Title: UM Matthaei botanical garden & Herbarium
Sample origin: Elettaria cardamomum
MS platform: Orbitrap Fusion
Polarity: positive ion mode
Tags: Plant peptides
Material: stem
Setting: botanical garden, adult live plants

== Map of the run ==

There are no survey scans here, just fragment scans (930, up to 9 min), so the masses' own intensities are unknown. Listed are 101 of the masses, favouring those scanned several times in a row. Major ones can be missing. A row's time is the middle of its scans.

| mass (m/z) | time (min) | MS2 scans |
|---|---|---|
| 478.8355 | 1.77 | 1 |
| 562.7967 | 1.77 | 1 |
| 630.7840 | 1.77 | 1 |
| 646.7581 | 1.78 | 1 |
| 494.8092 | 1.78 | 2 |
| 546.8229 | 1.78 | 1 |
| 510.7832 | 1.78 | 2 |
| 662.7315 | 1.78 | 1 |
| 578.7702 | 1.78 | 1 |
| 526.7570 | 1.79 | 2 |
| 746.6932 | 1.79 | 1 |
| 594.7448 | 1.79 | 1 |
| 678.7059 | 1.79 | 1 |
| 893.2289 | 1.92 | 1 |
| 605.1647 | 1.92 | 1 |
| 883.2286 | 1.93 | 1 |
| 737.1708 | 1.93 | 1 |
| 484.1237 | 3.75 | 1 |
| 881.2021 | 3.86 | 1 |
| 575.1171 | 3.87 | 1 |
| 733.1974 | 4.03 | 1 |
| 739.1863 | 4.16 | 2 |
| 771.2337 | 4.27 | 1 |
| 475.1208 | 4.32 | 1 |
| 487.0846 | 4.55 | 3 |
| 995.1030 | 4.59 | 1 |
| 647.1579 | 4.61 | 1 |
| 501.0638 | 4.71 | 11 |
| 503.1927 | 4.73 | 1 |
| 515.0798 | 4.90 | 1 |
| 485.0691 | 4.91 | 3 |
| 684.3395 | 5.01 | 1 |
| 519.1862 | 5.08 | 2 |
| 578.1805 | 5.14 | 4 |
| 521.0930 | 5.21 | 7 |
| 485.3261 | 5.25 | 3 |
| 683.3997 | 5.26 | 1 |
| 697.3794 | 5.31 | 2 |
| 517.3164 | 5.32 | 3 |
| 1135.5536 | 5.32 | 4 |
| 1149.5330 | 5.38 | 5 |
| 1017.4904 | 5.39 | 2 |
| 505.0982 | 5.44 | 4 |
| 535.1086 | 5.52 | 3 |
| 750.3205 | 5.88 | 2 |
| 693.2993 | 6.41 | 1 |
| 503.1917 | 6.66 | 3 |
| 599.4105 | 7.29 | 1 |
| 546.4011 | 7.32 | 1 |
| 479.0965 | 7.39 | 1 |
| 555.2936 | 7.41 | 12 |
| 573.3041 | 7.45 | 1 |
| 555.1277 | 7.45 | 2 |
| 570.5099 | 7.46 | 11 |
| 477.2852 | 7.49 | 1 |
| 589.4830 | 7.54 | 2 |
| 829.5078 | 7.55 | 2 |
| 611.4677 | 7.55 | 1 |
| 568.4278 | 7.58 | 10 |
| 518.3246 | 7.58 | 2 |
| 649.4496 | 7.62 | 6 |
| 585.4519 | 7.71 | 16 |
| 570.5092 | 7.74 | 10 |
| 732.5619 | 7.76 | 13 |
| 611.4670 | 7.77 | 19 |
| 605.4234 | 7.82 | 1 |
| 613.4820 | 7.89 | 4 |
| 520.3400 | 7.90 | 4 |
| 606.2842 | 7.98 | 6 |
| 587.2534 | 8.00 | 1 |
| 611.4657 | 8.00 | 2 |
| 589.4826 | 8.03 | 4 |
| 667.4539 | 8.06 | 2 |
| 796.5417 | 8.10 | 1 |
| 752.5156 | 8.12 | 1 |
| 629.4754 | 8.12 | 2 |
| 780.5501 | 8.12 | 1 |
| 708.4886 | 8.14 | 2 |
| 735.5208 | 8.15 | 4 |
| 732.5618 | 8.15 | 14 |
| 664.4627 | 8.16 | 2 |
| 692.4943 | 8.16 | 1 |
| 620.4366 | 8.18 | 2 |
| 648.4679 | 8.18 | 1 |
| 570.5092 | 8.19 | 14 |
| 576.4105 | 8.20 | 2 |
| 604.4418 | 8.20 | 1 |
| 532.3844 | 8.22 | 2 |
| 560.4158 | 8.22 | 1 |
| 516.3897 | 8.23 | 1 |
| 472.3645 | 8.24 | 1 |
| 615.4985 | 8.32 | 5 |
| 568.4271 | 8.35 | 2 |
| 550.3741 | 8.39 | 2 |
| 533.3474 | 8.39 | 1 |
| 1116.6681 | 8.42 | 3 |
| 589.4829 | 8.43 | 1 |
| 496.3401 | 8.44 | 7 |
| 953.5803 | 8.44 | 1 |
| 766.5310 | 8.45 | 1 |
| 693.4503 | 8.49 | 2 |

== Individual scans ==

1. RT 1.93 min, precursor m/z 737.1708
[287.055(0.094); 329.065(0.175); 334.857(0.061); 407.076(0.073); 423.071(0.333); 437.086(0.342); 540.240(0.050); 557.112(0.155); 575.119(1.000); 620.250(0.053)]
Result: Losses from the precursor: C6H10O5 to 575.119. Fragments: 575.119 C30H23O12+, 557.112 C23H25O16+, 437.086 C23H17O9+, 423.071 C22H15O9+, 329.065 C17H13O7+, 287.055 C15H11O6+. Tentatively OCC1OC(Oc2cc3c(O)cc(O)c(C4c5c(O)cc(O)cc5OC(c5ccc(O)c(O)c5)C4O)c3[o+]c2-c2ccc(O)c(O)c2)C(O)C(O)C1O or a related isomer (C36H33O17, [M]+). Estimated probability 0.51.

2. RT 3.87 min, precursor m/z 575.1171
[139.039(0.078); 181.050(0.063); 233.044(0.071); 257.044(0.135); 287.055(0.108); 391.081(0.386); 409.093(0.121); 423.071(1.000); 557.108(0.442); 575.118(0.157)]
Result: Losses from the precursor: H2O to 557.108. Tentatively O=C1Oc2cc(O)c3c(c2C12c1c(O)cc(O)cc1OC2c1ccc(O)c(O)c1)OC(c1ccc(O)c(O)c1)C(O)C3 or a related isomer (C30H22O12, [M+H]+). Estimated probability 0.57.
Chance of each structure for C30H22O12 [M+H]+: 11% O=C1Oc2cc(O)c3c(c2C12c1c(O)cc(O)cc1OC2c1ccc(O)c(O)c1)OC(c1ccc(O)c(O)c1)C(O)C3 | 89% something else

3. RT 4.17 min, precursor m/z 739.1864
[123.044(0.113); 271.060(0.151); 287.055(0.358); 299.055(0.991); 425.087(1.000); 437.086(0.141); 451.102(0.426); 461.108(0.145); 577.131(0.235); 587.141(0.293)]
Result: Tentatively OCC1OC(OC2C3c4c(O)cc(O)cc4OC2(c2ccc(O)c(O)c2)Oc2cc(O)c4c(c23)OC(c2ccc(O)c(O)c2)C(O)C4)C(O)C(O)C1O or a related isomer (C36H34O17, [M+H]+). Estimated probability 0.52. Class: Flavonoids.
Chance of each structure for C36H34O17 [M+H]+: 13% OCC1OC(OC2C3c4c(O)cc(O)cc4OC2(c2ccc(O)c(O)c2)Oc2cc(O)c4c(c23)OC(c2ccc(O)c(O)c2)C(O)C4)C(O)C(O)C1O | 4% OCC1OC(Oc2cc(O)c3c(c2)OC2(c4ccc(O)c(O)c4)Oc4cc(O)c5c(c4C3C2O)OC(c2ccc(O)c(O)c2)C(O)C5)C(O)C(O)C1O (in silico) | 83% something else

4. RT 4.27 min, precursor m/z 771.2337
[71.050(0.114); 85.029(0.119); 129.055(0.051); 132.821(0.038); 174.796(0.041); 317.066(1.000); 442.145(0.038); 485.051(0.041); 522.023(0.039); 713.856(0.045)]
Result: Assigned product ions: 317.066 C16H13O7+, 85.029 C4H5O2+. Tentatively COc1cc(-c2oc3cc(OC4OC(COC5OC(C)C(O)C(O)C5O)C(O)C(O)C4O)cc(O)c3c(=O)c2OC2OC(C)C(O)C(O)C2O)ccc1O or a related isomer (C34H42O20, [M+H]+). Estimated probability 0.52.

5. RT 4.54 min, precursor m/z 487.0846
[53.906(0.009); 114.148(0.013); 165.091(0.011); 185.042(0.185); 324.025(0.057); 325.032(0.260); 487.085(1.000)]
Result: Losses from the precursor: C6H10O5 to 325.032. Tentatively Hyperoside, O=c1c(OC2OC(CO)C(O)C(O)C2O)c(-c2ccc(O)c(O)c2)oc2cc(O)cc(O)c12 or a related isomer (C21H20O12, [M+Na]+). Estimated probability 0.65.

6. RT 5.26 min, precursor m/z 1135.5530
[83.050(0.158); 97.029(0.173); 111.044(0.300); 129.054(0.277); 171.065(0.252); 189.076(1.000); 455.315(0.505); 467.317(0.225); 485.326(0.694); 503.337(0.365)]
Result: Tentatively CC(=O)OC1C(O)C(OC2C(OC(=O)C34CCC(C)(C)CC3C3=CCC5C6(C)CC(O)C(OC7OC(CO)C(O)C(O)C7O)C(CO)(CO)C6CCC5(C)C3(C)CC4O)OCC(O)C2O)OC(C)C1OC1OCC(O)C(O)C1O or a related isomer (C54H86O25, [M+H]+). Estimated probability 0.52.

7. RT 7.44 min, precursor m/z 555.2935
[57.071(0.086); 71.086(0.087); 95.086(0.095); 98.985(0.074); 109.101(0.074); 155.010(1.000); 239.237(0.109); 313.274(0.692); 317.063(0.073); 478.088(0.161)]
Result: Peaks explained: 313.274 C19H37O3+, 239.237 C16H31O+, 155.010 C3H8O5P+, 95.086 C7H11+, 71.086 C5H11+, 57.071 C4H9+. Likely the lipid LPI 16:0 (C25H49O12P, [M+H-H2O]+). Estimated probability 0.72.

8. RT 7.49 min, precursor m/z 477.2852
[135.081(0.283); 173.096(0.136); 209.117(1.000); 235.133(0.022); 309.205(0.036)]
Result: Fragment formulas: 209.117 C12H17O3+, 173.096 C12H13O+, 135.081 C9H11O+. [M+H]+ of C27H40O7, probably CCCCOCCOCC(O)COc1ccc(C(C)(C)c2ccc(OCC(O)CO)cc2)cc1. Estimated probability 0.73. Class: Benzene and substituted derivatives.
Chance of each structure for C27H40O7 [M+H]+: 73% CCCCOCCOCC(O)COc1ccc(C(C)(C)c2ccc(OCC(O)CO)cc2)cc1 | 27% something else

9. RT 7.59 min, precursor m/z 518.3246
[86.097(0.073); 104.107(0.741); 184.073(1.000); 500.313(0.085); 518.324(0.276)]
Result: Peaks explained: 500.313 C26H47NO6P+, 184.073 C5H15NO4P+, 104.107 C5H14NO+. lysophosphatidylcholine; LPC 18:3; C26H48NO7P; [M+H]+. The chain is known only by its carbons and double bonds.

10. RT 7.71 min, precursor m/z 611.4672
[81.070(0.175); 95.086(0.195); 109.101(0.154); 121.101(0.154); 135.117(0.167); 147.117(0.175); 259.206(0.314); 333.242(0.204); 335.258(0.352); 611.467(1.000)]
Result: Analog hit: DG 36:6 | [M+H]+ | delta -2.0157 | -H2. That gives C39H62O5 ([M+H]+). Reads as two fewer hydrogens (one more ring or double bond). The formula is firmer than the structure.

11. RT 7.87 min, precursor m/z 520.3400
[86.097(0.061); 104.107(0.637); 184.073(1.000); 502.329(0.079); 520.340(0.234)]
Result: Fragments are those of a lysophosphatidylcholine. Mass fits LPC 18:2, C26H50NO7P, as [M+H]+. The chain is known only by its carbons and double bonds.

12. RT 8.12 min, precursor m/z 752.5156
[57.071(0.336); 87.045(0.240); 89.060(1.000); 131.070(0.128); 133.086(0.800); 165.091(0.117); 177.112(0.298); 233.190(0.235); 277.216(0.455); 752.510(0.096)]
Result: [M+NH4]+ of C38H70O13, probably CC(C)(C)CC(C)(C)c1ccc(OCCOCCOCCOCCOCCOCCOCCOCCOCCOCCOCCOCCO)cc1. Estimated probability 0.73. Class: Benzene and substituted derivatives.
Chance of each structure for C38H70O13 [M+NH4]+: 73% CC(C)(C)CC(C)(C)c1ccc(OCCOCCOCCOCCOCCOCCOCCOCCOCCOCCOCCOCCO)cc1 | 4% CCCCCCCCc1ccc(OCCOCCOCCOCCOCCOCCOCCOCCOCCOCCOCCOCCO)cc1 | 23% something else

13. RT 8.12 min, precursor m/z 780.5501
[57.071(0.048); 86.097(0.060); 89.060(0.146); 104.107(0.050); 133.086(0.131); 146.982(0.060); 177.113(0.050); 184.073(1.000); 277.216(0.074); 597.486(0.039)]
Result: Likely the lipid PC 36:5 (C44H78NO8P, [M+H]+). Estimated probability 0.77.

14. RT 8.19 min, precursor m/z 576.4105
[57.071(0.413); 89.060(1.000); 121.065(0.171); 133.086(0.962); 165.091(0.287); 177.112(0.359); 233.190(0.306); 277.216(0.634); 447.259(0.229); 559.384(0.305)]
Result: Losses from the precursor: NH3 to 559.384. Fragments: 277.216 C18H29O2+, 233.190 C16H25O+, 177.112 C8H17O4+, 133.086 C6H13O3+, 89.060 C4H9O2+, 57.071 C4H9+. Tentatively Anapoe-X-114, CC(C)(C)CC(C)(C)c1ccc(OCCOCCOCCOCCOCCOCCOCCOCCO)cc1 (C30H54O9, [M+NH4]+). Estimated probability 0.54.
Chance of each structure for C30H54O9 [M+NH4]+: 54% Anapoe-X-114, CC(C)(C)CC(C)(C)c1ccc(OCCOCCOCCOCCOCCOCCOCCOCCO)cc1 | 11% CCCCCCCCc1ccc(OCCOCCOCCOCCOCCOCCOCCOCCO)cc1 | 35% something else

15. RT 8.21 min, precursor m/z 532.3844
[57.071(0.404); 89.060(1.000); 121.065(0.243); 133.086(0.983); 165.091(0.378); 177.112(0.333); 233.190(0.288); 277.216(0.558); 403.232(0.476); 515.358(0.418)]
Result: Losses from the precursor: NH3 to 515.358. [M+NH4]+ of C28H50O8, probably CC(C)(C)CC(C)(C)c1ccc(OCCOCCOCCOCCOCCOCCOCCO)cc1. Estimated probability 0.79.
Chance of each structure for C28H50O8 [M+NH4]+: 79% CC(C)(C)CC(C)(C)c1ccc(OCCOCCOCCOCCOCCOCCOCCO)cc1 | 21% something else

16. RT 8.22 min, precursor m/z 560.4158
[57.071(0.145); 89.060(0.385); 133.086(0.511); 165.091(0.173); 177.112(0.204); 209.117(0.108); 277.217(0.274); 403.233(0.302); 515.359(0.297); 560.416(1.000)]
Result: Losses from the precursor: C2H7N to 515.359. Tentatively CCOCCOCCOCCOCCOCCOCCOCCOc1ccc(C(C)(C)CC(C)(C)C)cc1 (C30H54O8, [M+NH4]+). Estimated probability 0.55.
Chance of each structure for C30H54O8 [M+NH4]+: 55% CCOCCOCCOCCOCCOCCOCCOCCOc1ccc(C(C)(C)CC(C)(C)C)cc1 | 45% something else

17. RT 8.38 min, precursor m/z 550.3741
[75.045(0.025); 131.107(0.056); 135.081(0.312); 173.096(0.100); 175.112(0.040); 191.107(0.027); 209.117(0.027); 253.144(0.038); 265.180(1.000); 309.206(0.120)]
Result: Tentatively CCCCOCCOCC(O)COc1ccc(C(C)(C)c2ccc(OCC(O)COCCCC)cc2)cc1 (C31H48O7, [M+NH4]+). Estimated probability 0.65.
Chance of each structure for C31H48O7 [M+NH4]+: 65% CCCCOCCOCC(O)COc1ccc(C(C)(C)c2ccc(OCC(O)COCCCC)cc2)cc1 | 3% CC(C)COCCOCC(O)COc1ccc(C(C)(C)c2ccc(OCC(O)COCC(C)C)cc2)cc1 (in silico) | 32% something else

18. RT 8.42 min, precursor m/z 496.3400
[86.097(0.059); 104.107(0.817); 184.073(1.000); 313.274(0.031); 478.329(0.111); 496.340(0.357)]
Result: Assigned ions: 478.329 C24H49NO6P+, 184.073 C5H15NO4P+, 104.107 C5H14NO+, 86.097 C5H12N+. Fragments are those of a lysophosphatidylcholine. Mass fits LPC 16:0, C24H50NO7P, as [M+H]+. The spectrum gives chain length, not branching or attachment site.

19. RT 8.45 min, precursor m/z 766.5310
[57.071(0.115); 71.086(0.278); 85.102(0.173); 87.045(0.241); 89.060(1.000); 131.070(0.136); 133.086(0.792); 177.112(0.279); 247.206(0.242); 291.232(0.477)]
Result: Tentatively CCCCCCCCCc1ccc(OCCOCCOCCOCCOCCOCCOCCOCCOCCOCCOCCOCCO)cc1 or a related isomer (C39H72O13, [M+NH4]+). Estimated probability 0.52.
Chance of each structure for C39H72O13 [M+NH4]+: 33% CCCCCCCCCc1ccc(OCCOCCOCCOCCOCCOCCOCCOCCOCCOCCOCCOCCO)cc1 | 4% CCCCCCC(C)(C)c1ccc(OCCOCCOCCOCCOCCOCCOCCOCCOCCOCCOCCOCCO)cc1 | 63% something else

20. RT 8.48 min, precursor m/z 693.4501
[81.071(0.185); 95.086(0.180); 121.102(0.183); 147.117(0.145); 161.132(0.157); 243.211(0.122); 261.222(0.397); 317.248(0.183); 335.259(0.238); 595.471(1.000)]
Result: Losses from the precursor: H3PO4 to 595.471. A weak lead: PA 36:6, C39H65O8P, [M+H]+. A better scan would help confirm this. Estimated probability 0.66.

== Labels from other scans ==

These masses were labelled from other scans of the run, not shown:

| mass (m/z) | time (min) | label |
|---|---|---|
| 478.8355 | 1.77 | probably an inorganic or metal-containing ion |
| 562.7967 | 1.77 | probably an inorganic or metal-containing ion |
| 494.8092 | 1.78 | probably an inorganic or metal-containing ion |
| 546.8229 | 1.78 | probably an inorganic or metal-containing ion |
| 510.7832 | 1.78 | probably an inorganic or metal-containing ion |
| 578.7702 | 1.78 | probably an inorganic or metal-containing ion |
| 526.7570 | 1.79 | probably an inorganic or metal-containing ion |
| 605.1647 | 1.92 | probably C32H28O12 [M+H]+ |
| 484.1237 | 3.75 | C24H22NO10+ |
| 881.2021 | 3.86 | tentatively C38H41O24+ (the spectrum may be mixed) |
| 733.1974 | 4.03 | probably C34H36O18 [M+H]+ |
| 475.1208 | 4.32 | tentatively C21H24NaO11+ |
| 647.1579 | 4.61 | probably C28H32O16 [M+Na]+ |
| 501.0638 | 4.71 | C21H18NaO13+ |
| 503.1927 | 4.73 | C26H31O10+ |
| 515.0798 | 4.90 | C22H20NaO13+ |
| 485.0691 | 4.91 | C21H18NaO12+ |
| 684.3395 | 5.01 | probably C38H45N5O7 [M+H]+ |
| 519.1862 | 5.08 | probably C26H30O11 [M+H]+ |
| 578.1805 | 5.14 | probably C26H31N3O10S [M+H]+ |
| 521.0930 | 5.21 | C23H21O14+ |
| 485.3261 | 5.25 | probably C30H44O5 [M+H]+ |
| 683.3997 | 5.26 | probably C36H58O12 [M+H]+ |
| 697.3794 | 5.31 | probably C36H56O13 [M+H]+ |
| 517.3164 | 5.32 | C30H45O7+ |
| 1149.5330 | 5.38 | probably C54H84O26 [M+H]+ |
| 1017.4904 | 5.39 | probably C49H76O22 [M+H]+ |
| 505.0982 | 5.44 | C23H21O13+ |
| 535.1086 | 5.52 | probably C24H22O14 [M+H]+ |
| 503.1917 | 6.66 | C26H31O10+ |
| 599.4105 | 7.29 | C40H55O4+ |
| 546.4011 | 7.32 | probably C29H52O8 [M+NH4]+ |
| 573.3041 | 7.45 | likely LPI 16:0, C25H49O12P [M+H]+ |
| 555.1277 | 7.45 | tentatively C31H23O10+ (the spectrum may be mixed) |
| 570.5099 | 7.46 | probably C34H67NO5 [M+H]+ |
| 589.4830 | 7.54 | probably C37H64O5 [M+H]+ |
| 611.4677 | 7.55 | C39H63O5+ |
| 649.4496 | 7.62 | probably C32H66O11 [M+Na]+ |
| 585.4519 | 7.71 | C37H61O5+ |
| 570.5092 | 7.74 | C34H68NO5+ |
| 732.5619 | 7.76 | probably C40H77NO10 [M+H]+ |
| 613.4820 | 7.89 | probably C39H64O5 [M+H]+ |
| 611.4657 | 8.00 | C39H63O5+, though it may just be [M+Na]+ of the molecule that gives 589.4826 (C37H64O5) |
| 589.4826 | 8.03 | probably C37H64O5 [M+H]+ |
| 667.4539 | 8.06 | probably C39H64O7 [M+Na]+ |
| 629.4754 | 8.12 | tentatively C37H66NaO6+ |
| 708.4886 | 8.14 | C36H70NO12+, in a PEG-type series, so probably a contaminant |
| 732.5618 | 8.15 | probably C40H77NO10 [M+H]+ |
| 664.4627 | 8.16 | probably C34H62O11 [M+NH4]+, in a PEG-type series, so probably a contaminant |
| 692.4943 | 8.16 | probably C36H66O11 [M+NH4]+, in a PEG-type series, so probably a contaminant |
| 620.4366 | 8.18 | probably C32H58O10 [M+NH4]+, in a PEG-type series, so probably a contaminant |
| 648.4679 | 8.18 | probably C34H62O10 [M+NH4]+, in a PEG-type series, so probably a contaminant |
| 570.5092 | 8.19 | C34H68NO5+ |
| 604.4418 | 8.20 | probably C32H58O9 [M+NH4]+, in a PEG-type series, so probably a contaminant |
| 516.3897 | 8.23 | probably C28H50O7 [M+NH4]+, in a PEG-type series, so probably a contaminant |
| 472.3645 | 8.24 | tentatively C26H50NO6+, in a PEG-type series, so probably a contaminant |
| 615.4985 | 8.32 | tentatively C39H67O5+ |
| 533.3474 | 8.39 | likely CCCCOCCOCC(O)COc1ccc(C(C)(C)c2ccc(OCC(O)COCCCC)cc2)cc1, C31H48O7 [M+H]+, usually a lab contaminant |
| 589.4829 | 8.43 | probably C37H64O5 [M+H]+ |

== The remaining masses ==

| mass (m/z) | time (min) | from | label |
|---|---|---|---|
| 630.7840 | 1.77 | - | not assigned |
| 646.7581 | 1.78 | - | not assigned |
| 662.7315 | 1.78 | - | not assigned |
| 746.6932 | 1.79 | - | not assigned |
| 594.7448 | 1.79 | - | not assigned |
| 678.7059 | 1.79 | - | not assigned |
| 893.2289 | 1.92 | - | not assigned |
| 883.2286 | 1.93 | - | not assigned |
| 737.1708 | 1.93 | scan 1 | tentatively OCC1OC(Oc2cc3c(O)cc(O)c(C4c5c(O)cc(O)cc5OC(c5ccc(O)c(O)c5)C4O)c3[o+]c2-c2ccc(O)c(O)c2)C(O)C(O)C1O or an isomer, C36H33O17 [M]+ |
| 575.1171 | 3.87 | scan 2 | tentatively O=C1Oc2cc(O)c3c(c2C12c1c(O)cc(O)cc1OC2c1ccc(O)c(O)c1)OC(c1ccc(O)c(O)c1)C(O)C3 or an isomer, C30H22O12 [M+H]+ |
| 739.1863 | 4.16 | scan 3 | tentatively OCC1OC(OC2C3c4c(O)cc(O)cc4OC2(c2ccc(O)c(O)c2)Oc2cc(O)c4c(c23)OC(c2ccc(O)c(O)c2)C(O)C4)C(O)C(O)C1O or an isomer, C36H34O17 [M+H]+ |
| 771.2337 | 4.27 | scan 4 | tentatively COc1cc(-c2oc3cc(OC4OC(COC5OC(C)C(O)C(O)C5O)C(O)C(O)C4O)cc(O)c3c(=O)c2OC2OC(C)C(O)C(O)C2O)ccc1O or an isomer, C34H42O20 [M+H]+ |
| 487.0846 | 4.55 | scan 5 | tentatively Hyperoside or an isomer, C21H20O12 [M+Na]+ |
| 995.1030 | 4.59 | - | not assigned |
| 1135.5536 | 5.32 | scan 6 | tentatively CC(=O)OC1C(O)C(OC2C(OC(=O)C34CCC(C)(C)CC3C3=CCC5C6(C)CC(O)C(OC7OC(CO)C(O)C(O)C7O)C(CO)(CO)C6CCC5(C)C3(C)CC4O)OCC(O)C2O)OC(C)C1OC1OCC(O)C(O)C1O or an isomer, C54H86O25 [M+H]+ |
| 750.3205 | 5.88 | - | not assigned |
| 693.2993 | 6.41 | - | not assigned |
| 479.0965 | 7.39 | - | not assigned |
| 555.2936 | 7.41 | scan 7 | likely LPI 16:0, C25H49O12P [M+H-H2O]+ |
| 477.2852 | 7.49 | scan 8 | likely CCCCOCCOCC(O)COc1ccc(C(C)(C)c2ccc(OCC(O)CO)cc2)cc1, C27H40O7 [M+H]+, usually a lab contaminant |
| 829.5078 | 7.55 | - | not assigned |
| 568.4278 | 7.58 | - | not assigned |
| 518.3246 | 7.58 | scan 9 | LPC 18:3, C26H48NO7P [M+H]+ |
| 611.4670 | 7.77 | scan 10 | probably C39H62O5 [M+H]+ |
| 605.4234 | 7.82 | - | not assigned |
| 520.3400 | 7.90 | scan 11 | LPC 18:2, C26H50NO7P [M+H]+ |
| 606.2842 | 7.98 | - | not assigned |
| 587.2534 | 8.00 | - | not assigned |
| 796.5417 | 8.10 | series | probably an ethoxylated polymer, one of a series with steps of C2H4O |
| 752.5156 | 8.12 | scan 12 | likely CC(C)(C)CC(C)(C)c1ccc(OCCOCCOCCOCCOCCOCCOCCOCCOCCOCCOCCOCCO)cc1, C38H70O13 [M+NH4]+, usually a lab contaminant |
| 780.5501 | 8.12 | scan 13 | likely PC 36:5, C44H78NO8P [M+H]+ |
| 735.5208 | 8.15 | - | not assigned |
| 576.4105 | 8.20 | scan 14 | tentatively Anapoe-X-114, C30H54O9 [M+NH4]+, usually a lab contaminant |
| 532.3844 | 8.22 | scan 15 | likely CC(C)(C)CC(C)(C)c1ccc(OCCOCCOCCOCCOCCOCCOCCO)cc1, C28H50O8 [M+NH4]+, usually a lab contaminant |
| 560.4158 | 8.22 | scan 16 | tentatively CCOCCOCCOCCOCCOCCOCCOCCOc1ccc(C(C)(C)CC(C)(C)C)cc1, C30H54O8 [M+NH4]+, usually a lab contaminant |
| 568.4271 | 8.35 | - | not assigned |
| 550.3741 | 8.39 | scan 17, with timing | probably [M+NH4]+ of the molecule that gives 533.3474 (C31H48O7), usually a lab contaminant |
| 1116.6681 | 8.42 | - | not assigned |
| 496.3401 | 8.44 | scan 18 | LPC 16:0, C24H50NO7P [M+H]+ |
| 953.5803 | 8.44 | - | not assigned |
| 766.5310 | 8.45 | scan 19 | tentatively CCCCCCCCCc1ccc(OCCOCCOCCOCCOCCOCCOCCOCCOCCOCCOCCOCCO)cc1 or an isomer, C39H72O13 [M+NH4]+, usually a lab contaminant |
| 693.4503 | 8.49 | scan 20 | tentatively PA 36:6, C39H65O8P [M+H]+ |

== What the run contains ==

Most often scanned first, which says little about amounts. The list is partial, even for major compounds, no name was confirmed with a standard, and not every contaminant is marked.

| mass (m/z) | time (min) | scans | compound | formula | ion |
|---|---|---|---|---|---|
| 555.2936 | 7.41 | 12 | likely LPI 16:0 | C25H49O12P | [M+H-H2O]+ |
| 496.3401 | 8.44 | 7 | LPC 16:0 | C24H50NO7P | [M+H]+ |
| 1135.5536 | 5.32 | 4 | tentatively CC(=O)OC1C(O)C(OC2C(OC(=O)C34CCC(C)(C)CC3C3=CCC5C6(C)CC(O)C(OC7OC(CO)C(O)C(O)C7O)C(CO)(CO)C6CCC5(C)C3(C)CC4O)OCC(O)C2O)OC(C)C1OC1OCC(O)C(O)C1O or an isomer | C54H86O25 | [M+H]+ |
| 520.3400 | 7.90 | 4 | LPC 18:2 | C26H50NO7P | [M+H]+ |
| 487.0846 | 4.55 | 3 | tentatively Hyperoside or an isomer | C21H20O12 | [M+Na]+ |
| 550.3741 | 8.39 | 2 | likely CCCCOCCOCC(O)COc1ccc(C(C)(C)c2ccc(OCC(O)COCCCC)cc2)cc1, usually a lab contaminant | C31H48O7 | probably [M+NH4]+ |
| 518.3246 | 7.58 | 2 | LPC 18:3 | C26H48NO7P | [M+H]+ |
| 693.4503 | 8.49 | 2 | tentatively PA 36:6 | C39H65O8P | [M+H]+ |
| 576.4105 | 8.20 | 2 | tentatively Anapoe-X-114, usually a lab contaminant | C30H54O9 | [M+NH4]+ |
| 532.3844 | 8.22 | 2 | likely CC(C)(C)CC(C)(C)c1ccc(OCCOCCOCCOCCOCCOCCOCCO)cc1, usually a lab contaminant | C28H50O8 | [M+NH4]+ |
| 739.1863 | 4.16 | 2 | tentatively OCC1OC(OC2C3c4c(O)cc(O)cc4OC2(c2ccc(O)c(O)c2)Oc2cc(O)c4c(c23)OC(c2ccc(O)c(O)c2)C(O)C4)C(O)C(O)C1O or an isomer | C36H34O17 | [M+H]+ |
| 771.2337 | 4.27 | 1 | tentatively COc1cc(-c2oc3cc(OC4OC(COC5OC(C)C(O)C(O)C5O)C(O)C(O)C4O)cc(O)c3c(=O)c2OC2OC(C)C(O)C(O)C2O)ccc1O or an isomer | C34H42O20 | [M+H]+ |
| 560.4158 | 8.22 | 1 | tentatively CCOCCOCCOCCOCCOCCOCCOCCOc1ccc(C(C)(C)CC(C)(C)C)cc1, usually a lab contaminant | C30H54O8 | [M+NH4]+ |
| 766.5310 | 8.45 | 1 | tentatively CCCCCCCCCc1ccc(OCCOCCOCCOCCOCCOCCOCCOCCOCCOCCOCCOCCO)cc1 or an isomer, usually a lab contaminant | C39H72O13 | [M+NH4]+ |
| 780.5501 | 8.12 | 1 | likely PC 36:5 | C44H78NO8P | [M+H]+ |
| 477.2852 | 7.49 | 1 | likely CCCCOCCOCC(O)COc1ccc(C(C)(C)c2ccc(OCC(O)CO)cc2)cc1, usually a lab contaminant | C27H40O7 | [M+H]+ |
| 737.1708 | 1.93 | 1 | tentatively OCC1OC(Oc2cc3c(O)cc(O)c(C4c5c(O)cc(O)cc5OC(c5ccc(O)c(O)c5)C4O)c3[o+]c2-c2ccc(O)c(O)c2)C(O)C(O)C1O or an isomer | C36H33O17 | [M]+ |
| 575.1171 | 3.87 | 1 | tentatively O=C1Oc2cc(O)c3c(c2C12c1c(O)cc(O)cc1OC2c1ccc(O)c(O)c1)OC(c1ccc(O)c(O)c1)C(O)C3 or an isomer | C30H22O12 | [M+H]+ |
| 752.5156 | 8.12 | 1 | likely CC(C)(C)CC(C)(C)c1ccc(OCCOCCOCCOCCOCCOCCOCCOCCOCCOCCOCCOCCO)cc1, usually a lab contaminant | C38H70O13 | [M+NH4]+ |